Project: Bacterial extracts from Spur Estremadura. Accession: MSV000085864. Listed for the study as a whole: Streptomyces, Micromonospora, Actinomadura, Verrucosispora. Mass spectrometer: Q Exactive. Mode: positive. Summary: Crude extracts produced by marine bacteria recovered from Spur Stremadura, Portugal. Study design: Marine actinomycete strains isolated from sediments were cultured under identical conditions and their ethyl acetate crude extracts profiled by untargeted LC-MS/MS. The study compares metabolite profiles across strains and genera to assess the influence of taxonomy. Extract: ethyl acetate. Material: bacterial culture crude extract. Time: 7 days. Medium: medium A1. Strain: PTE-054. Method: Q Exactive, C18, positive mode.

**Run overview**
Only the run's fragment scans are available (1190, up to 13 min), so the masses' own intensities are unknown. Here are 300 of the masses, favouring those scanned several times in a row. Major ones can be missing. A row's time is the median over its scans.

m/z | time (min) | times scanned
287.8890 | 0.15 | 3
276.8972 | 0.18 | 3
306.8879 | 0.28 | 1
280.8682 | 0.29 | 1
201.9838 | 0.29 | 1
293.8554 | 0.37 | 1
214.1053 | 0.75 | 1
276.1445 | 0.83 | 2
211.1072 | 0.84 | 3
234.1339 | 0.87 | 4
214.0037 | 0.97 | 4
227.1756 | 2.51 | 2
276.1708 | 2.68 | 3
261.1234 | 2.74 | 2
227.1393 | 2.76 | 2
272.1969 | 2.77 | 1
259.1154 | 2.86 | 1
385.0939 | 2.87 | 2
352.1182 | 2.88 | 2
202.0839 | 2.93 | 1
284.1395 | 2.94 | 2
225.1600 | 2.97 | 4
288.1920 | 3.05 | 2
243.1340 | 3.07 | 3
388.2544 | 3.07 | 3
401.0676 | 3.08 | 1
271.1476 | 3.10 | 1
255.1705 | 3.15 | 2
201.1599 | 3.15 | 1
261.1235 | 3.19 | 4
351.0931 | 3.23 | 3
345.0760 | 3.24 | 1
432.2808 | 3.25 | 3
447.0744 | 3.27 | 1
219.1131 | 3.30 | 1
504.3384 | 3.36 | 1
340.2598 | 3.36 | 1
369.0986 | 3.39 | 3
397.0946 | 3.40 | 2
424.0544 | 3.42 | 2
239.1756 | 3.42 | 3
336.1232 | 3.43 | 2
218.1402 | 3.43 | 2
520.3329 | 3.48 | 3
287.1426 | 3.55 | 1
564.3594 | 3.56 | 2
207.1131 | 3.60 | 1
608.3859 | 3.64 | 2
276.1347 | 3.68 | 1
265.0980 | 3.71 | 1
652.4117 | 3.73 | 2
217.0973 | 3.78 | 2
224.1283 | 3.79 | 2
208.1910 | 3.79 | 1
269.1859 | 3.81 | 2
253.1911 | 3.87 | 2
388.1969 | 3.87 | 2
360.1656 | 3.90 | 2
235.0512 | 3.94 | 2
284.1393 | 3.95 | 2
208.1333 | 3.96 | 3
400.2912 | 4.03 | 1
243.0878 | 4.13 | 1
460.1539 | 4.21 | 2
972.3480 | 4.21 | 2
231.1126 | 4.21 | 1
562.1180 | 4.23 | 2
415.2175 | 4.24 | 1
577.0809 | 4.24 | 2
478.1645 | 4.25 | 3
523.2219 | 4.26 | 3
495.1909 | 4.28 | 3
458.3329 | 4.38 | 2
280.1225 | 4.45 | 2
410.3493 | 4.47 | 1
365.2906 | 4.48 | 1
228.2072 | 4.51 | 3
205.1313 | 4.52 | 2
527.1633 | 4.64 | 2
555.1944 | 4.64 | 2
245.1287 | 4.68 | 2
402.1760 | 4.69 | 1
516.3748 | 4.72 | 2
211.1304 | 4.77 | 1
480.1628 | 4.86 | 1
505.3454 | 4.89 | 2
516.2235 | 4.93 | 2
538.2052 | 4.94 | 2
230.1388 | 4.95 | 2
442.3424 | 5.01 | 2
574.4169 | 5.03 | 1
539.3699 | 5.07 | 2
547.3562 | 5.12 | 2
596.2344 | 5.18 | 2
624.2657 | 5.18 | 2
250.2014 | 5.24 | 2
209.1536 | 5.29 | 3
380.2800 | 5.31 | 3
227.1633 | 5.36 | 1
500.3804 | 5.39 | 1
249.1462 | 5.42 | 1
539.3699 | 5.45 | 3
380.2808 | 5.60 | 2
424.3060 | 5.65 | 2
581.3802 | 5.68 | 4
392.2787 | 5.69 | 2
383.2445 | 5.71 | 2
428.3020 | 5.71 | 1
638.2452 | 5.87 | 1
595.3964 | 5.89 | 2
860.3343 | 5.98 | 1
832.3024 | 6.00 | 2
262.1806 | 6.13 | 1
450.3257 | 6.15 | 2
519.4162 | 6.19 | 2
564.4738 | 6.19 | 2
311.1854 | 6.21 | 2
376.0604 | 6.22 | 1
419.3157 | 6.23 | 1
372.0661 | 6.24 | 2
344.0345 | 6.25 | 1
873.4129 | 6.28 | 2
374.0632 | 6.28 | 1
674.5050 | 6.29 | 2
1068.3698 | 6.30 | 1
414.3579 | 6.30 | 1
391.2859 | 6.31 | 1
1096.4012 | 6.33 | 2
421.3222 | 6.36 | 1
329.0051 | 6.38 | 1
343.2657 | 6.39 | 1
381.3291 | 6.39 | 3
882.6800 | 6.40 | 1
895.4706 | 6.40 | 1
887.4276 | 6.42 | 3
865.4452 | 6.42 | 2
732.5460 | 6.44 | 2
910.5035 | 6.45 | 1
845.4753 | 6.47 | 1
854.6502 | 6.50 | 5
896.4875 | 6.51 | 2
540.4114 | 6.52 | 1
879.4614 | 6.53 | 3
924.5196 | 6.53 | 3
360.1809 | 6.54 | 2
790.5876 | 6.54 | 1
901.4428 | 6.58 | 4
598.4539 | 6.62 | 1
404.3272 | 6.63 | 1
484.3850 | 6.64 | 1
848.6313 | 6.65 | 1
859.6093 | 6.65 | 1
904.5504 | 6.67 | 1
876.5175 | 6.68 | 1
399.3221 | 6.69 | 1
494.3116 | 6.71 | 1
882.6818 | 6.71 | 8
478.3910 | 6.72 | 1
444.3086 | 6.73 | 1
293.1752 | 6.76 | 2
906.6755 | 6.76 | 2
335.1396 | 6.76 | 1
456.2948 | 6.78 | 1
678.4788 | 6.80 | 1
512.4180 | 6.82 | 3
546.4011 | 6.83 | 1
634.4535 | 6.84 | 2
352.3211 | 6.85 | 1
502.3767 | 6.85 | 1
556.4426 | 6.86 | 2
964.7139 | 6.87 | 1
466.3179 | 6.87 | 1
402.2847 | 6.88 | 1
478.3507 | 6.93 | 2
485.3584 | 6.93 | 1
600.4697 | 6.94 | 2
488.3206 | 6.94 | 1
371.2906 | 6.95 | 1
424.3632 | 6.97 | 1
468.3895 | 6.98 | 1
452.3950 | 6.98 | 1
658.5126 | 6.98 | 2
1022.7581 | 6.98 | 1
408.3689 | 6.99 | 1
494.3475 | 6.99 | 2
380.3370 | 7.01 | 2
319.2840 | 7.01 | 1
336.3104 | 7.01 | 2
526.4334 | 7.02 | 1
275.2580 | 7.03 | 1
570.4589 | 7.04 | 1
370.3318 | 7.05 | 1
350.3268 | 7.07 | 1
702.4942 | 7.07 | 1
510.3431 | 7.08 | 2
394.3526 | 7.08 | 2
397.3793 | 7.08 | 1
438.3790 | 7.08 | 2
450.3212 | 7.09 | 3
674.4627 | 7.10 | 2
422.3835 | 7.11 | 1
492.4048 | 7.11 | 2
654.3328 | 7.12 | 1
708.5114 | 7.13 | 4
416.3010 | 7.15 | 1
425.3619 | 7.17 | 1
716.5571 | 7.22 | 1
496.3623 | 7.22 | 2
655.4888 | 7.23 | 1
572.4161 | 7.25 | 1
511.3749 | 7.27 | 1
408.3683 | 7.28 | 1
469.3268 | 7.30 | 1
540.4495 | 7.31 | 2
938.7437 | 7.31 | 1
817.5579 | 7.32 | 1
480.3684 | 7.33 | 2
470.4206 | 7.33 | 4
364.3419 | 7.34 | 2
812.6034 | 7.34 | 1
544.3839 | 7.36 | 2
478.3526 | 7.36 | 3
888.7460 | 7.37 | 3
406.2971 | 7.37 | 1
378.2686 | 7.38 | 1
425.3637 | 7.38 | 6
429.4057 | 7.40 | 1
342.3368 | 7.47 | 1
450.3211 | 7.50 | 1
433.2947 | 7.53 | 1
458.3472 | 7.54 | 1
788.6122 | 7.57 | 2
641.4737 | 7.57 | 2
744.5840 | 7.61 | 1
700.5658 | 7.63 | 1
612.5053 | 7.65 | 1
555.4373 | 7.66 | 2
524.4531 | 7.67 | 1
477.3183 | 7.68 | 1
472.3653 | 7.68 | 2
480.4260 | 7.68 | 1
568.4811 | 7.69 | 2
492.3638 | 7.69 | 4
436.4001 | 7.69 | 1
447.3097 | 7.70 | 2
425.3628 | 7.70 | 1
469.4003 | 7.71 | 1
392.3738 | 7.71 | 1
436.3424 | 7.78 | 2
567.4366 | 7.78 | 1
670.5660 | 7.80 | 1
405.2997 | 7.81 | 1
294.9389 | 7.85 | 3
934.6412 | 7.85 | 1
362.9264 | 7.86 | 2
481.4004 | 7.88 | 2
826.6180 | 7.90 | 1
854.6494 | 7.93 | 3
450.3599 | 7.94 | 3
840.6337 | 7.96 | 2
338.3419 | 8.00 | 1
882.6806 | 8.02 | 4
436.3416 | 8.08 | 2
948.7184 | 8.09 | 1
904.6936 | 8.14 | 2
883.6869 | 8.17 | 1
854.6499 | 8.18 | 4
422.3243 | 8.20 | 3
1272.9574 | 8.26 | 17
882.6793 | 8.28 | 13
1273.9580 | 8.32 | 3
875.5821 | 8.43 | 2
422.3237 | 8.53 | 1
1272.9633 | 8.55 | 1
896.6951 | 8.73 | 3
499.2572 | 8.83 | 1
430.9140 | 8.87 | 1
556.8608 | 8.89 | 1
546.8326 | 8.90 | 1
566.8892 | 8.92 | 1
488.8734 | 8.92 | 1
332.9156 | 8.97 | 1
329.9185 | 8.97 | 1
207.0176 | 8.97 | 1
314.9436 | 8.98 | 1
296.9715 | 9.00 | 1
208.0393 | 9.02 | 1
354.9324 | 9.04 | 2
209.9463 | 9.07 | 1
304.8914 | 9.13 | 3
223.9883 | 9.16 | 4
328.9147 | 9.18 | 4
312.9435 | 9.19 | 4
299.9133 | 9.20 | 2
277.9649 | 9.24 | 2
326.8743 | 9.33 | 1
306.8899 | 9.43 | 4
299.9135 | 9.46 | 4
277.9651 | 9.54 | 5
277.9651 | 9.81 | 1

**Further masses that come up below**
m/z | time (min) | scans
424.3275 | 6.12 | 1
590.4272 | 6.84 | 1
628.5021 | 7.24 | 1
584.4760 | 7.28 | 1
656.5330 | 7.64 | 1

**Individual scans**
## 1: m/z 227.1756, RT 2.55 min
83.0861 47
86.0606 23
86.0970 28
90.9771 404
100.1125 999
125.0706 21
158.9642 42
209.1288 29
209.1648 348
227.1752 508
Tentatively 1,8-diazacyclotetradecane-2,7-dione, O=C1CCCCC(=O)NCCCCCCN1 (C12H22N2O2, [M+H]+). Estimated probability 0.65.
Structure candidates for C12H22N2O2 [M+H]+, most likely first: 1,8-diazacyclotetradecane-2,7-dione, O=C1CCCCC(=O)NCCCCCCN1: 0.65 | not listed: 0.35
Annotated peaks: 83.0861 = C6H11+ (loss of C6H12N2O2) | 100.1125 = C6H14N+ (loss of C6H9NO2) | 209.1648 = C12H21N2O+ (loss of H2O) | 227.1752 = C12H23N2O2+ (precursor)

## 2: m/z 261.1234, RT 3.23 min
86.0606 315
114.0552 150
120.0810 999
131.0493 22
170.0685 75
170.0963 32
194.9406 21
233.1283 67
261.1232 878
Formula C14H16N2O3, ion [M+H]+. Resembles cyclo(Phe-4-Hyp) (O=C1NC(Cc2ccccc2)C(=O)N2CC(O)CC12) but not peak for peak; possibly an isomer. The spectrum does not separate it from cyclo(-L-Phe-D-6-Hyp) (O=C1C(Cc2ccccc2)NC(=O)C2(O)CCCN12).
Annotated peaks: 114.0552 = C5H8NO2+ (loss of C9H9NO) | 120.0810 = C8H10N+ (loss of C6H7NO3) | 131.0493 = C9H7O+ (loss of C5H10N2O2) | 233.1283 = C13H17N2O2+ (loss of CO) | 261.1232 = C14H17N2O3+ (precursor)

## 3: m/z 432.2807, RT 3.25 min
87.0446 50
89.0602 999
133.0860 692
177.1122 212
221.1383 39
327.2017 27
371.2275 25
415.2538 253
[M+NH4]+ of C18H38O10, probably Nonaethylene glycol, OCCOCCOCCOCCOCCOCCOCCOCCOCCO. Estimated probability 0.88. Class: Organooxygen compounds.
Structure candidates for C18H38O10 [M+NH4]+, most likely first: Nonaethylene glycol, OCCOCCOCCOCCOCCOCCOCCOCCOCCO: 0.88 | not listed: 0.12
Annotated peaks: 87.0446 = C4H7O2+ | 89.0602 = C4H9O2+ (piece *CCOCCO) | 133.0860 = C6H13O3+ (piece *CCOCCOCCO) | 177.1122 = C8H17O4+ (piece *CCOCCOCCOCCO) | 415.2538 = C18H39O10+ (loss of NH3)

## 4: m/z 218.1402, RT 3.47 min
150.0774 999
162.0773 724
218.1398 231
Tentatively 9-methyl-N-(3-methylbut-2-enyl)purin-6-amine, CC(C)=CCNc1ncnc2c1ncn2C (C11H15N5, [M+H]+). Estimated probability 0.51.
Structure candidates for C11H15N5 [M+H]+, most likely first: 9-methyl-N-(3-methylbut-2-enyl)purin-6-amine, CC(C)=CCNc1ncnc2c1ncn2C: 0.51 | CC(C)=CCNc1ncnc2c1cnn2C: 0.07 | 7-methyl-N-(3-methylbut-2-enyl)purin-6-amine, CC(C)=CCNc1ncnc2ncn(C)c12: 0.07 | not listed: 0.35
Annotated peaks: 150.0774 = C6H8N5+ (loss of C5H8) | 162.0773 = C7H8N5+ (loss of C4H8) | 218.1398 = C11H16N5+ (precursor)

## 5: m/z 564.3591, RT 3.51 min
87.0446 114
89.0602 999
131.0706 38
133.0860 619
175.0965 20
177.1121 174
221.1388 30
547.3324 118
[M+NH4]+, C24H50O13, OCCOCCOCCOCCOCCOCCOCCOCCOCCOCCOCCOCCO, dodecaethylene glycol [level 2]. Class: Organic oxygen compounds > Organooxygen compounds.
Annotated peaks: 87.0446 = C4H7O2+ | 89.0602 = C4H9O2+ (piece *CCOCCO) | 131.0706 = C6H11O3+ | 133.0860 = C6H13O3+ (piece *CCOCCOCCO) | 175.0965 = C8H15O4+ | 177.1121 = C8H17O4+ (piece *CCOCCOCCOCCO) | 221.1388 = C10H21O5+ (piece *CCOCCOCCOCCOCCO) | 547.3324 = C24H51O13+ (loss of NH3)

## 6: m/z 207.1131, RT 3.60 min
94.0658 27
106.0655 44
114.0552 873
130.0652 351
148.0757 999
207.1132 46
Tentatively N-Acetylkynuramine, CC(=O)NCCC(=O)c1ccccc1N (C11H14N2O2, [M+H]+). Estimated probability 0.66.
Structure candidates for C11H14N2O2 [M+H]+, most likely first: N-Acetylkynuramine, CC(=O)NCCC(=O)c1ccccc1N: 0.66 | not listed: 0.34
Annotated peaks: 106.0655 = C7H8N+ (loss of C4H7NO2) | 114.0552 = C5H8NO2+ (loss of C6H7N) | 130.0652 = C9H8N+ (loss of C2H7NO2) | 148.0757 = C9H10NO+ (loss of C2H5NO) | 207.1132 = C11H15N2O2+ (precursor)

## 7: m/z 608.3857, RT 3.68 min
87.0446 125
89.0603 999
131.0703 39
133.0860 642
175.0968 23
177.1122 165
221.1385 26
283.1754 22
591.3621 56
[M+NH4]+ of C26H54O14. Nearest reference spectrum HO-PEG13-OH, OCCOCCOCCOCCOCCOCCOCCOCCOCCOCCOCCOCCOCCO; the fit is partial, so an isomer is as likely.
Annotated peaks: 87.0446 = C4H7O2+ | 89.0603 = C4H9O2+ | 133.0860 = C6H13O3+ | 177.1122 = C8H17O4+ | 221.1385 = C10H21O5+

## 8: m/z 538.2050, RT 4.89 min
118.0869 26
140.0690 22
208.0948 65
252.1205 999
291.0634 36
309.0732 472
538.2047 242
Tentatively Actinoflavoside, CC(O)C(C)C(=O)NC1CC(Oc2cc(CO)c3c(c2O)OC(c2ccccc2)CC3=O)OC(C)C1O or a related isomer (C27H33NO9, [M+Na]+). Estimated probability 0.52. Class: Flavonoids.
Structure candidates for C27H33NO9 [M+Na]+, most likely first: Actinoflavoside, CC(O)C(C)C(=O)NC1CC(Oc2cc(CO)c3c(c2O)OC(c2ccccc2)CC3=O)OC(C)C1O: 0.45 | not listed: 0.55
Annotated peaks: 208.0948 = C9H15NNaO3+ | 252.1205 = C11H19NNaO4+ | 309.0732 = C16H14NaO5+ | 538.2047 = C27H33NNaO9+ (precursor)

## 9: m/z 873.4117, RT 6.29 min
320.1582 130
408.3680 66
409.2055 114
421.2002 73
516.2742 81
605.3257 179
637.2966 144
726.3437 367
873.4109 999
Tentatively CC(C)CC1NC(=O)C(NC(=O)c2ncccc2O)C(C)OC(=O)C(c2ccccc2)N(C)C(=O)CNC(=O)C(C(C)C(C)C)NC(=O)CN(C)C(=O)C2CC(O)CN2C1=O or a related isomer (C42H58N8O11, [M+Na]+). Estimated probability 0.52. Class: Peptidomimetics.
Annotated peaks: 320.1582 = C14H23N3NaO4+ | 408.3680 = C21H47N5NaO+ | 726.3437 = C33H49N7NaO10+ (loss of C9H9NO) | 873.4109 = C42H58N8NaO11+ (precursor)

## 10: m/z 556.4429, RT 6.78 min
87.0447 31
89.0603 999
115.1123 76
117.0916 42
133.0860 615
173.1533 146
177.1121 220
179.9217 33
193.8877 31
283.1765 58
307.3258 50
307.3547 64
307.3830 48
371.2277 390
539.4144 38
Likely Octaethylene glycol monododecyl ether, CCCCCCCCCCCCOCCOCCOCCOCCOCCOCCOCCOCCO or a close isomer (C28H58O9, [M+NH4]+). Estimated probability 0.73. Class: Organooxygen compounds.
Annotated peaks: 89.0603 = C4H9O2+ | 115.1123 = C7H15O+ | 117.0916 = C6H13O2+ | 133.0860 = C6H13O3+ | 173.1533 = C10H21O2+ | 177.1121 = C8H17O4+ | 371.2277 = C16H35O9+ (loss of C12H27N)

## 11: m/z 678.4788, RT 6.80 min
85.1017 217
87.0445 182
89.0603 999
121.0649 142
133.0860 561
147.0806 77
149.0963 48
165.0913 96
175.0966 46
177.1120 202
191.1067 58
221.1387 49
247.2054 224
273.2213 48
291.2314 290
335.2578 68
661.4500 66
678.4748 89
Tentatively CCCCCCCCCc1ccc(OCCOCCOCCOCCOCCOCCOCCOCCOCCOCCO)cc1 or a related isomer (C35H64O11, [M+NH4]+). Estimated probability 0.52. Class: Phenol ethers.
Structure candidates for C35H64O11 [M+NH4]+, most likely first: CCCCCCCCCc1ccc(OCCOCCOCCOCCOCCOCCOCCOCCOCCOCCO)cc1: 0.18 | CCCCCCC(C)(C)c1ccc(OCCOCCOCCOCCOCCOCCOCCOCCOCCOCCO)cc1: 0.14 | CC(C)CC(C)CC(C)c1ccc(OCCOCCOCCOCCOCCOCCOCCOCCOCCOCCO)cc1: 0.06 | not listed: 0.62
Annotated peaks: 85.1017 = C6H13+ | 87.0445 = C4H7O2+ | 89.0603 = C4H9O2+ | 121.0649 = C8H9O+ | 133.0860 = C6H13O3+ | 147.0806 = C10H11O+ | 149.0963 = C10H13O+ | 165.0913 = C10H13O2+ | 175.0966 = C8H15O4+ | 177.1120 = C8H17O4+ | 191.1067 = C12H15O2+ | 221.1387 = C10H21O5+ | 247.2054 = C17H27O+ | 273.2213 = C19H29O+ | 291.2314 = C19H31O2+ | 335.2578 = C21H35O3+ | 678.4748 = C35H68NO11+ (precursor)

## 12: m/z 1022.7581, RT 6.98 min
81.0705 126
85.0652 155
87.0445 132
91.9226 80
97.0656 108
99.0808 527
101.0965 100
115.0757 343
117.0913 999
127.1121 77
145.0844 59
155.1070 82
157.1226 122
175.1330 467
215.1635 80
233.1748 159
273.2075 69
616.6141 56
Tentatively CC(O)COC(C)COC(C)COC(C)COC(C)COC(C)COC(C)COC(C)COC(C)COC(C)COC(C)COC(C)COC(C)COC(C)COC(C)COC(C)COC(C)CO (C51H104O18, [M+NH4]+). Estimated probability 0.58.
Structure candidates for C51H104O18 [M+NH4]+, most likely first: CC(O)COC(C)COC(C)COC(C)COC(C)COC(C)COC(C)COC(C)COC(C)COC(C)COC(C)COC(C)COC(C)COC(C)COC(C)COC(C)COC(C)CO: 0.58 | not listed: 0.42
Annotated peaks: 81.0705 = C6H9+ | 85.0652 = C5H9O+ | 87.0445 = C4H7O2+ | 97.0656 = C6H9O+ | 99.0808 = C6H11O+ | 101.0965 = C6H13O+ | 115.0757 = C6H11O2+ | 117.0913 = C6H13O2+ | 127.1121 = C8H15O+ | 155.1070 = C9H15O2+ | 157.1226 = C9H17O2+ | 175.1330 = C9H19O3+ | 215.1635 = C12H23O3+ | 233.1748 = C12H25O4+

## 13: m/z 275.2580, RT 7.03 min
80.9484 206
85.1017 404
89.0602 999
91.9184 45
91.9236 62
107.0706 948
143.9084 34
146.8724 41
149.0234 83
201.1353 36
Likely 2-(2-dodecoxyethoxy)ethanol, CCCCCCCCCCCCOCCOCCO or a close isomer (C16H34O3, [M+H]+). Estimated probability 0.75.
Annotated peaks: 85.1017 = C6H13+ (loss of C10H22O3) | 107.0706 = C4H11O3+ (loss of C12H24)

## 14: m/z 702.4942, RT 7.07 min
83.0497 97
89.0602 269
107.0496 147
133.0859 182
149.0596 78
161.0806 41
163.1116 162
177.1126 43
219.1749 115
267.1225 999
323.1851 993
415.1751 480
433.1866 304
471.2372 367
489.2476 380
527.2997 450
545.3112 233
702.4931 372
Tentatively COCC(COC)(COC(=O)CCc1cc(C(C)(C)C)c(O)c(C(C)(C)C)c1)COC(=O)CCc1cc(C(C)(C)C)c(O)c(C(C)(C)C)c1 or a related isomer (C41H64O8, [M+NH4]+). Estimated probability 0.51.
Annotated peaks: 83.0497 = C5H7O+ | 107.0496 = C7H7O+ | 149.0596 = C9H9O2+ | 161.0806 = C7H13O4+ | 163.1116 = C11H15O+ | 219.1749 = C15H23O+ | 267.1225 = C14H19O5+ | 323.1851 = C18H27O5+ | 433.1866 = C23H29O8+ | 489.2476 = C27H37O8+ | 545.3112 = C31H45O8+ (loss of C10H23N) | 702.4931 = C41H68NO8+ (precursor)

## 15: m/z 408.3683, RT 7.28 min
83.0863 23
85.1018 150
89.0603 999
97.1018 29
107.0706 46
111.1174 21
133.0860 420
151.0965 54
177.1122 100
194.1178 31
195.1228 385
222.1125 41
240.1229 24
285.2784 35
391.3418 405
Tentatively 2-[2-[2-(2-tetradecoxyethoxy)ethoxy]ethoxy]ethanol, CCCCCCCCCCCCCCOCCOCCOCCOCCO or a related isomer (C22H46O5, [M+NH4]+). Estimated probability 0.68. Class: Organooxygen compounds.
Annotated peaks: 85.1018 = C6H13+ | 107.0706 = C4H11O3+ | 151.0965 = C6H15O4+ | 195.1228 = C8H19O5+ | 391.3418 = C22H47O5+ (loss of NH3)

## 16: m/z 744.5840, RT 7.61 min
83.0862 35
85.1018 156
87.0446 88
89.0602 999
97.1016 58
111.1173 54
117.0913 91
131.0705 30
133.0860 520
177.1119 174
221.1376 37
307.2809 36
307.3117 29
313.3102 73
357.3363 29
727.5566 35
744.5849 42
Tentatively CCCCCCCCCCCCCCCCOCCOCCOCCOCCOCCOCCOCCOCCOCCOCCOCCO or a related isomer (C38H78O12, [M+NH4]+). Estimated probability 0.63. Class: Organooxygen compounds.
Annotated peaks: 85.1018 = C6H13+ | 87.0446 = C4H7O2+ | 89.0602 = C4H9O2+ | 97.1016 = C7H13+ | 111.1173 = C8H15+ | 117.0913 = C6H13O2+ | 133.0860 = C6H13O3+ | 177.1119 = C8H17O4+ | 313.3102 = C20H41O2+ | 744.5849 = C38H82NO12+ (precursor)

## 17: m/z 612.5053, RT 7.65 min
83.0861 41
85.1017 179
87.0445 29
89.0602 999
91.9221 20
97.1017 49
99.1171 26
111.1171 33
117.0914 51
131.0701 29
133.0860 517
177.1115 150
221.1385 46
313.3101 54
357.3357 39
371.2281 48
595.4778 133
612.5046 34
Tentatively CCCCCCCCCCCCCCCCOCCOCCOCCOCCOCCOCCOCCOCCO or a related isomer (C32H66O9, [M+NH4]+). Estimated probability 0.54. Class: Organooxygen compounds.
Annotated peaks: 83.0861 = C6H11+ | 85.1017 = C6H13+ | 97.1017 = C7H13+ | 117.0914 = C6H13O2+ | 313.3101 = C20H41O2+ | 371.2281 = C16H35O9+ | 595.4778 = C32H67O9+ (loss of NH3) | 612.5046 = C32H70NO9+ (precursor)

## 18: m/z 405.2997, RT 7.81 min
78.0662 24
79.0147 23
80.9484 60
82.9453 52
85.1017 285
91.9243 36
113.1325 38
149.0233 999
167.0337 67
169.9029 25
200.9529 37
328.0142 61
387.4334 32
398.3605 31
Tentatively 2-O-(6-methylheptyl) 1-O-nonyl benzene-1,2-dicarboxylate, CCCCCCCCCOC(=O)c1ccccc1C(=O)OCCCCCC(C)C or a related isomer (C25H40O4, [M+H]+). Estimated probability 0.52.
Annotated peaks: 85.1017 = C6H13+ | 149.0233 = C8H5O3+ | 167.0337 = C8H7O4+

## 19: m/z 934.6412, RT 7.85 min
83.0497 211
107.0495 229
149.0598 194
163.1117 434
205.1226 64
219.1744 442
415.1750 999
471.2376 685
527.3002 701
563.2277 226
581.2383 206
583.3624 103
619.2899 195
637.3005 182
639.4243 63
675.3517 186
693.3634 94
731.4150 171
[M+NH4]+ of C56H84O10, probably CC(C)(C)c1cc(CCC(=O)OCC(CO)(COC(=O)CCc2cc(C(C)(C)C)c(O)c(C(C)(C)C)c2)COC(=O)CCc2cc(C(C)(C)C)c(O)c(C(C)(C)C)c2)cc(C(C)(C)C)c1O. Estimated probability 0.75.
Structure candidates for C56H84O10 [M+NH4]+, most likely first: CC(C)(C)c1cc(CCC(=O)OCC(CO)(COC(=O)CCc2cc(C(C)(C)C)c(O)c(C(C)(C)C)c2)COC(=O)CCc2cc(C(C)(C)C)c(O)c(C(C)(C)C)c2)cc(C(C)(C)C)c1O: 0.75 | not listed: 0.25
Annotated peaks: 83.0497 = C5H7O+ | 107.0495 = C7H7O+ hydroxybenzyl | 149.0598 = C9H9O2+ | 163.1117 = C11H15O+ | 205.1226 = C13H17O2+ | 219.1744 = C15H23O+ (piece *Cc1cc(C(C)(C)C)c(O)c(C(C)(C)C)c1) | 415.1750 = C23H27O7+ | 471.2376 = C27H35O7+ | 527.3002 = C31H43O7+ | 581.2383 = C32H37O10+ | 583.3624 = C35H51O7+ | 637.3005 = C36H45O10+ | 639.4243 = C39H59O7+ | 693.3634 = C40H53O10+

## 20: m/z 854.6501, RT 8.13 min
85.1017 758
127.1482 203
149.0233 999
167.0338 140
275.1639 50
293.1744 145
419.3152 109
Tentatively Diisononyl phthalate, CC(C)CCCCCCOC(=O)c1ccccc1C(=O)OCCCCCCC(C)C or a related isomer (C26H42O4, [2M+NH4]+). This ion alone may not settle the call. Estimated probability 0.69.
Annotated peaks: 85.1017 = C6H13+ | 127.1482 = C9H19+ | 149.0233 = C8H5O3+ | 167.0338 = C8H7O4+ | 275.1639 = C17H23O3+ | 293.1744 = C17H25O4+ | 419.3152 = C26H43O4+

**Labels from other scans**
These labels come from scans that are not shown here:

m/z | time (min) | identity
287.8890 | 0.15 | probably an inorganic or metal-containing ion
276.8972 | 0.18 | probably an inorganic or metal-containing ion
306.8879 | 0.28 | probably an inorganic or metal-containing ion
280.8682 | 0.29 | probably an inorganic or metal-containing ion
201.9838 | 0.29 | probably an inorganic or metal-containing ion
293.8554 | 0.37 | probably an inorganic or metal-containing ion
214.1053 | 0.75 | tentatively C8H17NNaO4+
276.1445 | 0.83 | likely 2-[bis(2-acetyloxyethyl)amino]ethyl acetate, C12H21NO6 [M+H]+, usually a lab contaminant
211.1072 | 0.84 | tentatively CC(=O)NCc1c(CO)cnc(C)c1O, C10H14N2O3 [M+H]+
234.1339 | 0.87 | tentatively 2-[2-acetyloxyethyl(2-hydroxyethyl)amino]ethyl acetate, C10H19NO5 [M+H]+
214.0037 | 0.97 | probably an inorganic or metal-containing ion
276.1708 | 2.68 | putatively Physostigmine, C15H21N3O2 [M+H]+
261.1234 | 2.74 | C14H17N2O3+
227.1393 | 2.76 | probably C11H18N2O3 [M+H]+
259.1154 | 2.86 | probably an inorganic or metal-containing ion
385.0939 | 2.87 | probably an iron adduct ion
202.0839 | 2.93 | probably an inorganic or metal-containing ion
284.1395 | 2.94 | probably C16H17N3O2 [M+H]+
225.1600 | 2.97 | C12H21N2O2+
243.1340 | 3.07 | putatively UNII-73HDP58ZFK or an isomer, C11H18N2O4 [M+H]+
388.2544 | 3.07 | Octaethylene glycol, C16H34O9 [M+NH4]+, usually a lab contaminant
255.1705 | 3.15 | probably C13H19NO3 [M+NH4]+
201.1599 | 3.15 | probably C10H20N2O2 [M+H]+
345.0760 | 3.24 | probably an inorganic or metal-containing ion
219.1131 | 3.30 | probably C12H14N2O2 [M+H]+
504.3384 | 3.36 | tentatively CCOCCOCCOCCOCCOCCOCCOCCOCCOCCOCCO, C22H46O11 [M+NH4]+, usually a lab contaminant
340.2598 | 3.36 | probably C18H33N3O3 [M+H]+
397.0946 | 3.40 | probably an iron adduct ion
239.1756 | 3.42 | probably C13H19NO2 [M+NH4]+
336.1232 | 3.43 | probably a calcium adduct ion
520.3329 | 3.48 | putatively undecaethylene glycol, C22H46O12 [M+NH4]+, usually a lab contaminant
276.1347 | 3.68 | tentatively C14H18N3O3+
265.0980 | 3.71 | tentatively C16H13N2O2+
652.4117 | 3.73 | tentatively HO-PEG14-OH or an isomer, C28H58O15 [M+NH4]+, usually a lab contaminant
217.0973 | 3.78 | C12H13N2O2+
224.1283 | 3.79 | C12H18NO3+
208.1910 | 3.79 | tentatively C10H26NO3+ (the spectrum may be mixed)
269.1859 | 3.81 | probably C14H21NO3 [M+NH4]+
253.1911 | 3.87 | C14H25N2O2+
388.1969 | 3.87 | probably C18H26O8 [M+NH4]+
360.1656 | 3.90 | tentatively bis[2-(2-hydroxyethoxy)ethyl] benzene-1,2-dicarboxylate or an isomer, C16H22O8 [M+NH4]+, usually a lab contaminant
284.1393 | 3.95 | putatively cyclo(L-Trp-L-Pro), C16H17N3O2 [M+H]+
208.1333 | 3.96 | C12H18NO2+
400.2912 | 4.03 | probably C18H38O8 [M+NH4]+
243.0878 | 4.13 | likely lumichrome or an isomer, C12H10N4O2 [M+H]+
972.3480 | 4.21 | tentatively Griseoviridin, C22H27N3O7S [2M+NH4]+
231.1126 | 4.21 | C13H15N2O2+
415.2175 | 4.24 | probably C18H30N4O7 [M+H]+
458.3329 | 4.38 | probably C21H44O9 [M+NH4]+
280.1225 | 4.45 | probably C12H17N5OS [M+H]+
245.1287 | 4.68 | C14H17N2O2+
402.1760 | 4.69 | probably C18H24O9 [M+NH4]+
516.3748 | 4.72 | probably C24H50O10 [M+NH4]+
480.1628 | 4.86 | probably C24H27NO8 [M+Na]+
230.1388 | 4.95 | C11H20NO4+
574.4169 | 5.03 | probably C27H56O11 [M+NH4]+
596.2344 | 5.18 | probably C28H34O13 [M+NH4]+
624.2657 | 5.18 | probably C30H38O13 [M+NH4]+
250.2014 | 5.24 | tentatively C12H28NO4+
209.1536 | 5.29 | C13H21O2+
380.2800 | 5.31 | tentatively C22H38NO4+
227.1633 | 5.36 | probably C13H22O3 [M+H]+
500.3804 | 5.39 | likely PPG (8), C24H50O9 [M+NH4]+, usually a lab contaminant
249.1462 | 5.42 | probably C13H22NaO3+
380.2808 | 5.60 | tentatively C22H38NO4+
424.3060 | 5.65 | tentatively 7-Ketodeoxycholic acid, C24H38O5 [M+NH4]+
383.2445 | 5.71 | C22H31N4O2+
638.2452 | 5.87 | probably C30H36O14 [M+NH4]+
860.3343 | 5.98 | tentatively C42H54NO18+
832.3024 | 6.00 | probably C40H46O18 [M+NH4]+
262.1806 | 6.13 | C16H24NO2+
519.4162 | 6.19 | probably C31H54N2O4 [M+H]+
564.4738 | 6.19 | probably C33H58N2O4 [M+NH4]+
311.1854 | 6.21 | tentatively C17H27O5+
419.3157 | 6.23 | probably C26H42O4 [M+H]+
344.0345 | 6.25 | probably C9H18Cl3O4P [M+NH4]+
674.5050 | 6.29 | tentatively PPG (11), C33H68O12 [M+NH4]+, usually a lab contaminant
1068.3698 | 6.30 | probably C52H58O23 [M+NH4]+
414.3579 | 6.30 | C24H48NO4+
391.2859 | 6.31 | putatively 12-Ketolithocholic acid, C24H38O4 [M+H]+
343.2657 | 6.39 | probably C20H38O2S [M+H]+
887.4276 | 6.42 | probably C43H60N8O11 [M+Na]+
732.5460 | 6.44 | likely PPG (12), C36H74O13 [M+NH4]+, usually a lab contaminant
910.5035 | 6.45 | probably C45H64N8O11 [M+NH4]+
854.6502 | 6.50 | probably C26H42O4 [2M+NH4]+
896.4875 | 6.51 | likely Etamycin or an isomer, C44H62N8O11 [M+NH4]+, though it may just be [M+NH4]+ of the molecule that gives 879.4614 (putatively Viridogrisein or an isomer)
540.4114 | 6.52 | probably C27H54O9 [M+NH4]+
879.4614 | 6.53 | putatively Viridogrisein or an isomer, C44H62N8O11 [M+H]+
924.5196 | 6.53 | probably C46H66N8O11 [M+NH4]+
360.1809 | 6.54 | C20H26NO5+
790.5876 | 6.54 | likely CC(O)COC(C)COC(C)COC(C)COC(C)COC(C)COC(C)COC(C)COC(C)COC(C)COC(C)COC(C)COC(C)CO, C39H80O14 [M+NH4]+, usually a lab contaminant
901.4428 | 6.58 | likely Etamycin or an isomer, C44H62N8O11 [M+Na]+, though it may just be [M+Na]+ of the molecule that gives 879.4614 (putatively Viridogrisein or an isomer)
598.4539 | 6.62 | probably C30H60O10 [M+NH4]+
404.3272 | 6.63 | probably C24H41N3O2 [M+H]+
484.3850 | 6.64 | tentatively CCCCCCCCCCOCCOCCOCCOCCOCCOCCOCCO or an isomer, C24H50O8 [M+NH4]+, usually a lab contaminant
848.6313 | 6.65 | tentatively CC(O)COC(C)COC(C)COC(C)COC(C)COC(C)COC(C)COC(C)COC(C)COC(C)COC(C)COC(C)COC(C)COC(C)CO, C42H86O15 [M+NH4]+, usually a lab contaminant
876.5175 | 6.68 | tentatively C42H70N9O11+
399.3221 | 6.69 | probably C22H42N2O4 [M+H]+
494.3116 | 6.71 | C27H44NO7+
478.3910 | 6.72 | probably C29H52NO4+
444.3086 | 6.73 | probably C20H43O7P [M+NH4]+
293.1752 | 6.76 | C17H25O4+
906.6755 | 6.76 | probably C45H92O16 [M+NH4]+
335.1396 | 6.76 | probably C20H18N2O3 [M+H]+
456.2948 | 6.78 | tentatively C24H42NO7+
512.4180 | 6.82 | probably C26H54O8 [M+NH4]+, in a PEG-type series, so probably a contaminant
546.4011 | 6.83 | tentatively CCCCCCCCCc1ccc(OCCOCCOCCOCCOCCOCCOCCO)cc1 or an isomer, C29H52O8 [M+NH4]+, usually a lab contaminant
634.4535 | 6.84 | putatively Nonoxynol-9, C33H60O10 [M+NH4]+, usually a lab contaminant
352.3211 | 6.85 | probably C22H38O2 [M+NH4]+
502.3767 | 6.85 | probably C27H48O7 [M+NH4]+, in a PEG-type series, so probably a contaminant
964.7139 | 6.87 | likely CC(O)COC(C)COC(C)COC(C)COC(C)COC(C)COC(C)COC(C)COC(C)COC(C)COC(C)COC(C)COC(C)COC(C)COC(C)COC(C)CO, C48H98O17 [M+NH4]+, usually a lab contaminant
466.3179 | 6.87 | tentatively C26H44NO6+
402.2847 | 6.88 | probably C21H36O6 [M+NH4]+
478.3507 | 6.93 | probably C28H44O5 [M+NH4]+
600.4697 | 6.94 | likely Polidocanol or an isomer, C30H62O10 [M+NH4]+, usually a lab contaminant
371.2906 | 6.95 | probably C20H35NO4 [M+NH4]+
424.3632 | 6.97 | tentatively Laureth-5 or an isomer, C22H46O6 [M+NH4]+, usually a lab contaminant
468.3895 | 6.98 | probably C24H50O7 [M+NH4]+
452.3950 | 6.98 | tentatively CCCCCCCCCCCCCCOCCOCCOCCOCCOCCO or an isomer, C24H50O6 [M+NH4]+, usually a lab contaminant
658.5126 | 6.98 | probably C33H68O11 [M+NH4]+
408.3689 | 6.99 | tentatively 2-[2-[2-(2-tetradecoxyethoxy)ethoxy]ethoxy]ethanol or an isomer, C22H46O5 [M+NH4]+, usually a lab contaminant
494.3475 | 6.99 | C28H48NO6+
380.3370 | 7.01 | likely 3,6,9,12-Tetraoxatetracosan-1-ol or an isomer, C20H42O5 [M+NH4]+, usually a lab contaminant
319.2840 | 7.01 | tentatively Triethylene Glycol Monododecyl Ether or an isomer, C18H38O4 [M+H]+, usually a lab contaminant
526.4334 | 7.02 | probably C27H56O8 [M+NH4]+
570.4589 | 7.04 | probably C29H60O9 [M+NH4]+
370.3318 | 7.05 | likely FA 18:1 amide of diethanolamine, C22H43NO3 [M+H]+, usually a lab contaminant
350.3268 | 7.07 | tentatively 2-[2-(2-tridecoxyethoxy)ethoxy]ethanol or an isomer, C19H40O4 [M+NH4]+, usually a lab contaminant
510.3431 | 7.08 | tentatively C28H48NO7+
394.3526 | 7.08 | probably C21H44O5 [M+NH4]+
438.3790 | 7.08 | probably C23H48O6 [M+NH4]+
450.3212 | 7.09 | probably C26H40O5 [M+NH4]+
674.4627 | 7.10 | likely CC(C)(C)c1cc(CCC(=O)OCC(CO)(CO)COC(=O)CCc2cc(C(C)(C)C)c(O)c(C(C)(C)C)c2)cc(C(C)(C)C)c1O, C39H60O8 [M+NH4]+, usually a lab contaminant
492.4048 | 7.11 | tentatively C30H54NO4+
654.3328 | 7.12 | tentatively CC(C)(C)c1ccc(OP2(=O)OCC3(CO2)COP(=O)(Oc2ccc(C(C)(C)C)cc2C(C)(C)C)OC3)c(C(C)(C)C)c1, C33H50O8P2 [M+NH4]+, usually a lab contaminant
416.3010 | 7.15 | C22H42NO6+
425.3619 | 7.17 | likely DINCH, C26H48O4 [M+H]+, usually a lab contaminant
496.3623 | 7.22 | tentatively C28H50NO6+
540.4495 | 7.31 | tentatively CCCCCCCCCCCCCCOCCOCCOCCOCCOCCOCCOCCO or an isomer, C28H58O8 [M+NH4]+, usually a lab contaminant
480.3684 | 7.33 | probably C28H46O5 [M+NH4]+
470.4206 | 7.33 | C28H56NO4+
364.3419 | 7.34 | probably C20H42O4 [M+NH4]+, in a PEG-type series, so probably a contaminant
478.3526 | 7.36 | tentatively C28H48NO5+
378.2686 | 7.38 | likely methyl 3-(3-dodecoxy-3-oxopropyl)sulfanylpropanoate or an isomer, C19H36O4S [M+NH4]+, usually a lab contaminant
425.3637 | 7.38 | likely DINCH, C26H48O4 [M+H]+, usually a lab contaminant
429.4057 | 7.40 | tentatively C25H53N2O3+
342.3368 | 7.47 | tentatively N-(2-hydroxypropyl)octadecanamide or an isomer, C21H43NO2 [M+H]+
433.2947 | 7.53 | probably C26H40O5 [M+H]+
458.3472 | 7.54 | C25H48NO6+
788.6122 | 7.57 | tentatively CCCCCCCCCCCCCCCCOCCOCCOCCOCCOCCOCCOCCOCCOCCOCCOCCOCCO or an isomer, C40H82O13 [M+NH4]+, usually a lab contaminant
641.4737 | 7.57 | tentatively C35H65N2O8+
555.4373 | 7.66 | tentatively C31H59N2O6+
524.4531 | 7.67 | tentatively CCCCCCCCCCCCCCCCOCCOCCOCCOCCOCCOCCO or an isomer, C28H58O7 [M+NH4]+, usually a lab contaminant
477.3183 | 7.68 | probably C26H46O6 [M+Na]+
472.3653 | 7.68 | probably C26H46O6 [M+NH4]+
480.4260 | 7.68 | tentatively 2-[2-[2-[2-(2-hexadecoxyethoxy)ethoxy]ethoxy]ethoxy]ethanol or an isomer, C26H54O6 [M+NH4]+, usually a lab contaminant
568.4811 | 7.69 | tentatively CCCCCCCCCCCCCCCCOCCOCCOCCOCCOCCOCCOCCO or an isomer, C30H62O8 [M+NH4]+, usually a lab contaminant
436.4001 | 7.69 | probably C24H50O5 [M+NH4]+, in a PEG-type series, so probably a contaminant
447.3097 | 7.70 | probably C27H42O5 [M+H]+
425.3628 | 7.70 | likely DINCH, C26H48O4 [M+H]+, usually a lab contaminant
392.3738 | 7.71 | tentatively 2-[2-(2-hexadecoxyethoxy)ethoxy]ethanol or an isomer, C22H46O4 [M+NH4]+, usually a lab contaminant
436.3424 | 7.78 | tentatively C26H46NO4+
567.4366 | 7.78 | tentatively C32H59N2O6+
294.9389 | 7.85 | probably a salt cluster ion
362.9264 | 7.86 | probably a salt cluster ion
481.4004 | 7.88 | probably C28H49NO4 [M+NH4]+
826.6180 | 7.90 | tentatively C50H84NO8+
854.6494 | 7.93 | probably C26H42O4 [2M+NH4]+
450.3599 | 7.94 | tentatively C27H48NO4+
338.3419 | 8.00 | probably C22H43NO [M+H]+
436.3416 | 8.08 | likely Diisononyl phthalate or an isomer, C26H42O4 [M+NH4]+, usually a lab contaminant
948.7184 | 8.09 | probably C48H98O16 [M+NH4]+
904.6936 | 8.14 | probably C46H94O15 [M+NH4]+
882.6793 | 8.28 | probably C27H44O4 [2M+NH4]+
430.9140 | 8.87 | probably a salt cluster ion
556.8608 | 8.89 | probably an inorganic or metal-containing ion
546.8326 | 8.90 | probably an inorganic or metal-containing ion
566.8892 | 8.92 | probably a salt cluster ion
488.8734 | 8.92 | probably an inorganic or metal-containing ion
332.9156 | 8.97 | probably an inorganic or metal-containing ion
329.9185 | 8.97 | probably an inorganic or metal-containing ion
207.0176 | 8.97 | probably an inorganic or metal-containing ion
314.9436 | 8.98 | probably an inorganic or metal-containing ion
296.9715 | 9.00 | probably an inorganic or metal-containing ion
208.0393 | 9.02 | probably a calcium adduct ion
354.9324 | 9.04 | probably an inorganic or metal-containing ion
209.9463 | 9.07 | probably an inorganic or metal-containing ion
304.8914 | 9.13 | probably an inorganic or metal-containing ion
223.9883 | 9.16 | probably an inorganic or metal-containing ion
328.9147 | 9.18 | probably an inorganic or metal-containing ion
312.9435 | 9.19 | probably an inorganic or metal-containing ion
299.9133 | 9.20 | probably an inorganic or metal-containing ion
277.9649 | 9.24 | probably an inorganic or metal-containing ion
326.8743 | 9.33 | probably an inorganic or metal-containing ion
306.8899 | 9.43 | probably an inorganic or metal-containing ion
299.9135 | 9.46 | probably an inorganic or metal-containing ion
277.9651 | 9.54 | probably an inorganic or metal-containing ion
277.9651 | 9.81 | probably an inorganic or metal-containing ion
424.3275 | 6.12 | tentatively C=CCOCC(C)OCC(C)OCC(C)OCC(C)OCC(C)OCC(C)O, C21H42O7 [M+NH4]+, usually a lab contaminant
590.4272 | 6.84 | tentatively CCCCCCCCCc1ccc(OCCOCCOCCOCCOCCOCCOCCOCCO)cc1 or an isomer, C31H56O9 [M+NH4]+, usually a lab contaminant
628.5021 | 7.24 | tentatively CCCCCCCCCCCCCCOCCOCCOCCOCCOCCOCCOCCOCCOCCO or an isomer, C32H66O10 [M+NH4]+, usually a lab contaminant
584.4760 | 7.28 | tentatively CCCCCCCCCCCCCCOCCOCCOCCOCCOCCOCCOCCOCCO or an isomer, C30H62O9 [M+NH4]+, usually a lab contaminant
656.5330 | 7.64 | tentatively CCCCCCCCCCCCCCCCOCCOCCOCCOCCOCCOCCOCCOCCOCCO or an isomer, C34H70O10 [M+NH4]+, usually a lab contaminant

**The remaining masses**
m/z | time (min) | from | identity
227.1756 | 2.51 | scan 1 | tentatively 1,8-diazacyclotetradecane-2,7-dione, C12H22N2O2 [M+H]+, usually a lab contaminant
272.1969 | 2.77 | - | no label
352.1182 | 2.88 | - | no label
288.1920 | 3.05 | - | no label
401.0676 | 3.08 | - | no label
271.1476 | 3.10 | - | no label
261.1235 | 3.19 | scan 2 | tentatively cyclo(Phe-4-Hyp) or an isomer, C14H16N2O3 [M+H]+
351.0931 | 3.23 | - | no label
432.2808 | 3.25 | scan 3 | likely Nonaethylene glycol, C18H38O10 [M+NH4]+, usually a lab contaminant
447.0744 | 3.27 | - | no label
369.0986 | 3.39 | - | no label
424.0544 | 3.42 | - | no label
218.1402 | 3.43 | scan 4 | tentatively 9-methyl-N-(3-methylbut-2-enyl)purin-6-amine, C11H15N5 [M+H]+
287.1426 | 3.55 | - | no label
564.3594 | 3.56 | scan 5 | putatively dodecaethylene glycol, C24H50O13 [M+NH4]+, usually a lab contaminant
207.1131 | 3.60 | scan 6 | tentatively N-Acetylkynuramine, C11H14N2O2 [M+H]+
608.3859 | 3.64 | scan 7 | tentatively HO-PEG13-OH or an isomer, C26H54O14 [M+NH4]+, usually a lab contaminant
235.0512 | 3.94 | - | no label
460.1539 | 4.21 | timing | probably [M+H-H2O]+ of the molecule that gives 972.3480 (tentatively Griseoviridin)
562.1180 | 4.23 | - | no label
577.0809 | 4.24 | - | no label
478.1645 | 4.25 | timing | probably [M+H]+ of the molecule that gives 972.3480 (tentatively Griseoviridin)
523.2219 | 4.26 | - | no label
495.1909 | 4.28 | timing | probably [M+NH4]+ of the molecule that gives 972.3480 (tentatively Griseoviridin)
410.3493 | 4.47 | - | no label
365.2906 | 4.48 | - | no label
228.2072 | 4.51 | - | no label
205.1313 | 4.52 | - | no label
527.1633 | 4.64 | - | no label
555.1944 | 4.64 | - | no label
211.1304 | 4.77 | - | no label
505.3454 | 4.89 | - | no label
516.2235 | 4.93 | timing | probably [M+H]+ of the molecule that gives 538.2052 (tentatively Actinoflavoside or an isomer)
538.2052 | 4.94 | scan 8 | tentatively Actinoflavoside or an isomer, C27H33NO9 [M+Na]+
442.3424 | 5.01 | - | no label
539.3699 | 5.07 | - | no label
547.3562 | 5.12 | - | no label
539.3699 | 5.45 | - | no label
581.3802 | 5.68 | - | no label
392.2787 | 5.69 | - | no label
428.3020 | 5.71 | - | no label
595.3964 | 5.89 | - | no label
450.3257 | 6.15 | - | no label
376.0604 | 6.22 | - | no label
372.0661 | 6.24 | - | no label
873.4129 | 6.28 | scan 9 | tentatively CC(C)CC1NC(=O)C(NC(=O)c2ncccc2O)C(C)OC(=O)C(c2ccccc2)N(C)C(=O)CNC(=O)C(C(C)C(C)C)NC(=O)CN(C)C(=O)C2CC(O)CN2C1=O or an isomer, C42H58N8O11 [M+Na]+
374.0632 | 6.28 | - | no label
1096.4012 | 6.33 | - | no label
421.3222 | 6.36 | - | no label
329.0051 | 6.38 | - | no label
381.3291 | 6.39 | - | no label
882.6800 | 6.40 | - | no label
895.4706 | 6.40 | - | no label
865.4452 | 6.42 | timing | probably [M+H]+ of the molecule that gives 887.4276 (C43H60N8O11)
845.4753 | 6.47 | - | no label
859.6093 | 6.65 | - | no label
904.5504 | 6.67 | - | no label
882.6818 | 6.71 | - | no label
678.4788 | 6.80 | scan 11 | tentatively CCCCCCCCCc1ccc(OCCOCCOCCOCCOCCOCCOCCOCCOCCOCCO)cc1 or an isomer, C35H64O11 [M+NH4]+, usually a lab contaminant
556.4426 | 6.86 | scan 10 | likely Octaethylene glycol monododecyl ether or an isomer, C28H58O9 [M+NH4]+, usually a lab contaminant
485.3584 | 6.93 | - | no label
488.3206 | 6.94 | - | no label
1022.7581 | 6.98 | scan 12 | tentatively CC(O)COC(C)COC(C)COC(C)COC(C)COC(C)COC(C)COC(C)COC(C)COC(C)COC(C)COC(C)COC(C)COC(C)COC(C)COC(C)COC(C)CO, C51H104O18 [M+NH4]+, usually a lab contaminant
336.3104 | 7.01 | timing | probably [M+NH4]+ of the molecule that gives 319.2840 (tentatively Triethylene Glycol Monododecyl Ether or an isomer), usually a lab contaminant
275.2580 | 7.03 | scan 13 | likely 2-(2-dodecoxyethoxy)ethanol or an isomer, C16H34O3 [M+H]+, usually a lab contaminant
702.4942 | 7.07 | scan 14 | tentatively COCC(COC)(COC(=O)CCc1cc(C(C)(C)C)c(O)c(C(C)(C)C)c1)COC(=O)CCc1cc(C(C)(C)C)c(O)c(C(C)(C)C)c1 or an isomer, C41H64O8 [M+NH4]+, usually a lab contaminant
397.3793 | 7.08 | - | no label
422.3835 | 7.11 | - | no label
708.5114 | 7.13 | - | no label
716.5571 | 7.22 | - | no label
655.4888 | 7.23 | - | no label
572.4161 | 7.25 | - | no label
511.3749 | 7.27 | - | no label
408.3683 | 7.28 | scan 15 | tentatively 2-[2-[2-(2-tetradecoxyethoxy)ethoxy]ethoxy]ethanol or an isomer, C22H46O5 [M+NH4]+, usually a lab contaminant
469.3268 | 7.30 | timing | probably [M+2Na-H]+ of the molecule that gives 425.3637 (likely DINCH), usually a lab contaminant
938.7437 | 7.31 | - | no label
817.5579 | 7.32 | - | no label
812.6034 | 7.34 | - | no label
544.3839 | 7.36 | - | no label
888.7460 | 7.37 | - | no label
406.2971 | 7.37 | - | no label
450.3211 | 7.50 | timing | probably [M+NH4]+ of the molecule that gives 433.2947 (C26H40O5)
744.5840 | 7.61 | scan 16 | tentatively CCCCCCCCCCCCCCCCOCCOCCOCCOCCOCCOCCOCCOCCOCCOCCOCCO or an isomer, C38H78O12 [M+NH4]+, usually a lab contaminant
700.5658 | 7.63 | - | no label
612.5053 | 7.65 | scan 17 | tentatively CCCCCCCCCCCCCCCCOCCOCCOCCOCCOCCOCCOCCOCCO or an isomer, C32H66O9 [M+NH4]+, usually a lab contaminant
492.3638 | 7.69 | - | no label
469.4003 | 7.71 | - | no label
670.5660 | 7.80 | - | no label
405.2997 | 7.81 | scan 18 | tentatively 2-O-(6-methylheptyl) 1-O-nonyl benzene-1,2-dicarboxylate or an isomer, C25H40O4 [M+H]+, usually a lab contaminant
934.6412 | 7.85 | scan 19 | likely CC(C)(C)c1cc(CCC(=O)OCC(CO)(COC(=O)CCc2cc(C(C)(C)C)c(O)c(C(C)(C)C)c2)COC(=O)CCc2cc(C(C)(C)C)c(O)c(C(C)(C)C)c2)cc(C(C)(C)C)c1O, C56H84O10 [M+NH4]+, usually a lab contaminant
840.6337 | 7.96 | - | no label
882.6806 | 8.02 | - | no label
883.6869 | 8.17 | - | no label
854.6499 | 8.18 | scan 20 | tentatively Diisononyl phthalate or an isomer, C26H42O4 [2M+NH4]+, usually a lab contaminant
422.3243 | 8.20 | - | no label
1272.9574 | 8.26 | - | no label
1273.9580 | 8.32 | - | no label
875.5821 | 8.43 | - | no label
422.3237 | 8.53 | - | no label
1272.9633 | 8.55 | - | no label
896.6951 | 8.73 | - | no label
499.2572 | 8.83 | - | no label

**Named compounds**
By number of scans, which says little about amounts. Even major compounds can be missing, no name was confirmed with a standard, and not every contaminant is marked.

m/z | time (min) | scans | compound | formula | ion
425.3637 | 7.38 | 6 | likely DINCH, usually a lab contaminant | C26H48O4 | [M+H]+
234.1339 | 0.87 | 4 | tentatively 2-[2-acetyloxyethyl(2-hydroxyethyl)amino]ethyl acetate | C10H19NO5 | [M+H]+
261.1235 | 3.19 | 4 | tentatively cyclo(Phe-4-Hyp) or an isomer | C14H16N2O3 | [M+H]+
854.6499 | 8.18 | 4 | tentatively Diisononyl phthalate or an isomer, usually a lab contaminant | C26H42O4 | [2M+NH4]+
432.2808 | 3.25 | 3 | likely Nonaethylene glycol, usually a lab contaminant | C18H38O10 | [M+NH4]+
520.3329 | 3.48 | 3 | putatively undecaethylene glycol, usually a lab contaminant | C22H46O12 | [M+NH4]+
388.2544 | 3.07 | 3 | Octaethylene glycol, usually a lab contaminant | C16H34O9 | [M+NH4]+
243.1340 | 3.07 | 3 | putatively UNII-73HDP58ZFK or an isomer | C11H18N2O4 | [M+H]+
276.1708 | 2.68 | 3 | putatively Physostigmine | C15H21N3O2 | [M+H]+
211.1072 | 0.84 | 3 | tentatively CC(=O)NCc1c(CO)cnc(C)c1O | C10H14N2O3 | [M+H]+
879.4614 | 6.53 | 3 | putatively Viridogrisein or an isomer | C44H62N8O11 | [M+H]+
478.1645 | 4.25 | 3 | tentatively Griseoviridin | C22H27N3O7S | probably [M+H]+
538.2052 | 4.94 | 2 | tentatively Actinoflavoside or an isomer | C27H33NO9 | [M+Na]+
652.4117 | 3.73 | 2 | tentatively HO-PEG14-OH or an isomer, usually a lab contaminant | C28H58O15 | [M+NH4]+
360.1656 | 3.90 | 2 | tentatively bis[2-(2-hydroxyethoxy)ethyl] benzene-1,2-dicarboxylate or an isomer, usually a lab contaminant | C16H22O8 | [M+NH4]+
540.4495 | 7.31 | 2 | tentatively CCCCCCCCCCCCCCOCCOCCOCCOCCOCCOCCOCCO or an isomer, usually a lab contaminant | C28H58O8 | [M+NH4]+
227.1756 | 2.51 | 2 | tentatively 1,8-diazacyclotetradecane-2,7-dione, usually a lab contaminant | C12H22N2O2 | [M+H]+
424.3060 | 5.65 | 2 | tentatively 7-Ketodeoxycholic acid | C24H38O5 | [M+NH4]+
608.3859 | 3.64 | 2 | tentatively HO-PEG13-OH or an isomer, usually a lab contaminant | C26H54O14 | [M+NH4]+
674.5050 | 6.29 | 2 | tentatively PPG (11), usually a lab contaminant | C33H68O12 | [M+NH4]+
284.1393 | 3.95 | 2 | putatively cyclo(L-Trp-L-Pro) | C16H17N3O2 | [M+H]+
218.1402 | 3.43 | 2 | tentatively 9-methyl-N-(3-methylbut-2-enyl)purin-6-amine | C11H15N5 | [M+H]+
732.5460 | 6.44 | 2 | likely PPG (12), usually a lab contaminant | C36H74O13 | [M+NH4]+
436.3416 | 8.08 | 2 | likely Diisononyl phthalate or an isomer, usually a lab contaminant | C26H42O4 | [M+NH4]+
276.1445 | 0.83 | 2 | likely 2-[bis(2-acetyloxyethyl)amino]ethyl acetate, usually a lab contaminant | C12H21NO6 | [M+H]+
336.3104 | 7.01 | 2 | tentatively Triethylene Glycol Monododecyl Ether or an isomer, usually a lab contaminant | C18H38O4 | probably [M+NH4]+
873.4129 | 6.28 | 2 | tentatively CC(C)CC1NC(=O)C(NC(=O)c2ncccc2O)C(C)OC(=O)C(c2ccccc2)N(C)C(=O)CNC(=O)C(C(C)C(C)C)NC(=O)CN(C)C(=O)C2CC(O)CN2C1=O or an isomer | C42H58N8O11 | [M+Na]+
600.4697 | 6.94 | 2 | likely Polidocanol or an isomer, usually a lab contaminant | C30H62O10 | [M+NH4]+
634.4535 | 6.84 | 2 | putatively Nonoxynol-9, usually a lab contaminant | C33H60O10 | [M+NH4]+
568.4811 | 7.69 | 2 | tentatively CCCCCCCCCCCCCCCCOCCOCCOCCOCCOCCOCCOCCO or an isomer, usually a lab contaminant | C30H62O8 | [M+NH4]+
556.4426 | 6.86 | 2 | likely Octaethylene glycol monododecyl ether or an isomer, usually a lab contaminant | C28H58O9 | [M+NH4]+
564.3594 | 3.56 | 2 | putatively dodecaethylene glycol, usually a lab contaminant | C24H50O13 | [M+NH4]+
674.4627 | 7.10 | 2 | likely CC(C)(C)c1cc(CCC(=O)OCC(CO)(CO)COC(=O)CCc2cc(C(C)(C)C)c(O)c(C(C)(C)C)c2)cc(C(C)(C)C)c1O, usually a lab contaminant | C39H60O8 | [M+NH4]+
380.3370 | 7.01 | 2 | likely 3,6,9,12-Tetraoxatetracosan-1-ol or an isomer, usually a lab contaminant | C20H42O5 | [M+NH4]+
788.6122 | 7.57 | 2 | tentatively CCCCCCCCCCCCCCCCOCCOCCOCCOCCOCCOCCOCCOCCOCCOCCOCCOCCO or an isomer, usually a lab contaminant | C40H82O13 | [M+NH4]+
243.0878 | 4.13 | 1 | likely lumichrome or an isomer | C12H10N4O2 | [M+H]+
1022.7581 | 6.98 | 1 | tentatively CC(O)COC(C)COC(C)COC(C)COC(C)COC(C)COC(C)COC(C)COC(C)COC(C)COC(C)COC(C)COC(C)COC(C)COC(C)COC(C)COC(C)CO, usually a lab contaminant | C51H104O18 | [M+NH4]+
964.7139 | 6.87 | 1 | likely CC(O)COC(C)COC(C)COC(C)COC(C)COC(C)COC(C)COC(C)COC(C)COC(C)COC(C)COC(C)COC(C)COC(C)COC(C)COC(C)CO, usually a lab contaminant | C48H98O17 | [M+NH4]+
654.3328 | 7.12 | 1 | tentatively CC(C)(C)c1ccc(OP2(=O)OCC3(CO2)COP(=O)(Oc2ccc(C(C)(C)C)cc2C(C)(C)C)OC3)c(C(C)(C)C)c1, usually a lab contaminant | C33H50O8P2 | [M+NH4]+
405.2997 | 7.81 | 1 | tentatively 2-O-(6-methylheptyl) 1-O-nonyl benzene-1,2-dicarboxylate or an isomer, usually a lab contaminant | C25H40O4 | [M+H]+
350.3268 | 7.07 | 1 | tentatively 2-[2-(2-tridecoxyethoxy)ethoxy]ethanol or an isomer, usually a lab contaminant | C19H40O4 | [M+NH4]+
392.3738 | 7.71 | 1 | tentatively 2-[2-(2-hexadecoxyethoxy)ethoxy]ethanol or an isomer, usually a lab contaminant | C22H46O4 | [M+NH4]+
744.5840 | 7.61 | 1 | tentatively CCCCCCCCCCCCCCCCOCCOCCOCCOCCOCCOCCOCCOCCOCCOCCOCCO or an isomer, usually a lab contaminant | C38H78O12 | [M+NH4]+
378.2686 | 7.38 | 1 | likely methyl 3-(3-dodecoxy-3-oxopropyl)sulfanylpropanoate or an isomer, usually a lab contaminant | C19H36O4S | [M+NH4]+
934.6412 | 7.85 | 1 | likely CC(C)(C)c1cc(CCC(=O)OCC(CO)(COC(=O)CCc2cc(C(C)(C)C)c(O)c(C(C)(C)C)c2)COC(=O)CCc2cc(C(C)(C)C)c(O)c(C(C)(C)C)c2)cc(C(C)(C)C)c1O, usually a lab contaminant | C56H84O10 | [M+NH4]+
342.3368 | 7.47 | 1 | tentatively N-(2-hydroxypropyl)octadecanamide or an isomer | C21H43NO2 | [M+H]+
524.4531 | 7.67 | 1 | tentatively CCCCCCCCCCCCCCCCOCCOCCOCCOCCOCCOCCO or an isomer, usually a lab contaminant | C28H58O7 | [M+NH4]+
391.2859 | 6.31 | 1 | putatively 12-Ketolithocholic acid | C24H38O4 | [M+H]+
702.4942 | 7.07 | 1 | tentatively COCC(COC)(COC(=O)CCc1cc(C(C)(C)C)c(O)c(C(C)(C)C)c1)COC(=O)CCc1cc(C(C)(C)C)c(O)c(C(C)(C)C)c1 or an isomer, usually a lab contaminant | C41H64O8 | [M+NH4]+
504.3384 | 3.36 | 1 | tentatively CCOCCOCCOCCOCCOCCOCCOCCOCCOCCOCCO, usually a lab contaminant | C22H46O11 | [M+NH4]+
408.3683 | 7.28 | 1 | tentatively 2-[2-[2-(2-tetradecoxyethoxy)ethoxy]ethoxy]ethanol or an isomer, usually a lab contaminant | C22H46O5 | [M+NH4]+
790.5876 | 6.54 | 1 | likely CC(O)COC(C)COC(C)COC(C)COC(C)COC(C)COC(C)COC(C)COC(C)COC(C)COC(C)COC(C)COC(C)CO, usually a lab contaminant | C39H80O14 | [M+NH4]+
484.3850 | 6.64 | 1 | tentatively CCCCCCCCCCOCCOCCOCCOCCOCCOCCOCCO or an isomer, usually a lab contaminant | C24H50O8 | [M+NH4]+
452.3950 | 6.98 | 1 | tentatively CCCCCCCCCCCCCCOCCOCCOCCOCCOCCO or an isomer, usually a lab contaminant | C24H50O6 | [M+NH4]+
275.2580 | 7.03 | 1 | likely 2-(2-dodecoxyethoxy)ethanol or an isomer, usually a lab contaminant | C16H34O3 | [M+H]+
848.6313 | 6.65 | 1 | tentatively CC(O)COC(C)COC(C)COC(C)COC(C)COC(C)COC(C)COC(C)COC(C)COC(C)COC(C)COC(C)COC(C)COC(C)CO, usually a lab contaminant | C42H86O15 | [M+NH4]+
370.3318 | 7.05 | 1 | likely FA 18:1 amide of diethanolamine, usually a lab contaminant | C22H43NO3 | [M+H]+
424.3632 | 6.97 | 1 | tentatively Laureth-5 or an isomer, usually a lab contaminant | C22H46O6 | [M+NH4]+
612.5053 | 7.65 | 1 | tentatively CCCCCCCCCCCCCCCCOCCOCCOCCOCCOCCOCCOCCOCCO or an isomer, usually a lab contaminant | C32H66O9 | [M+NH4]+
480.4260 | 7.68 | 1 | tentatively 2-[2-[2-[2-(2-hexadecoxyethoxy)ethoxy]ethoxy]ethoxy]ethanol or an isomer, usually a lab contaminant | C26H54O6 | [M+NH4]+
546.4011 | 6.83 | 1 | tentatively CCCCCCCCCc1ccc(OCCOCCOCCOCCOCCOCCOCCO)cc1 or an isomer, usually a lab contaminant | C29H52O8 | [M+NH4]+
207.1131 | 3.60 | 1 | tentatively N-Acetylkynuramine | C11H14N2O2 | [M+H]+
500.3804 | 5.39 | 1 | likely PPG (8), usually a lab contaminant | C24H50O9 | [M+NH4]+
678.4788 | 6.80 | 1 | tentatively CCCCCCCCCc1ccc(OCCOCCOCCOCCOCCOCCOCCOCCOCCOCCO)cc1 or an isomer, usually a lab contaminant | C35H64O11 | [M+NH4]+
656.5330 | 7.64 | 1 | tentatively CCCCCCCCCCCCCCCCOCCOCCOCCOCCOCCOCCOCCOCCOCCO or an isomer, usually a lab contaminant | C34H70O10 | [M+NH4]+
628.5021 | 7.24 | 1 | tentatively CCCCCCCCCCCCCCOCCOCCOCCOCCOCCOCCOCCOCCOCCO or an isomer, usually a lab contaminant | C32H66O10 | [M+NH4]+
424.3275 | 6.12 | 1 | tentatively C=CCOCC(C)OCC(C)OCC(C)OCC(C)OCC(C)OCC(C)O, usually a lab contaminant | C21H42O7 | [M+NH4]+
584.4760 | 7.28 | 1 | tentatively CCCCCCCCCCCCCCOCCOCCOCCOCCOCCOCCOCCOCCO or an isomer, usually a lab contaminant | C30H62O9 | [M+NH4]+
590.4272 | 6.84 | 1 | tentatively CCCCCCCCCc1ccc(OCCOCCOCCOCCOCCOCCOCCOCCO)cc1 or an isomer, usually a lab contaminant | C31H56O9 | [M+NH4]+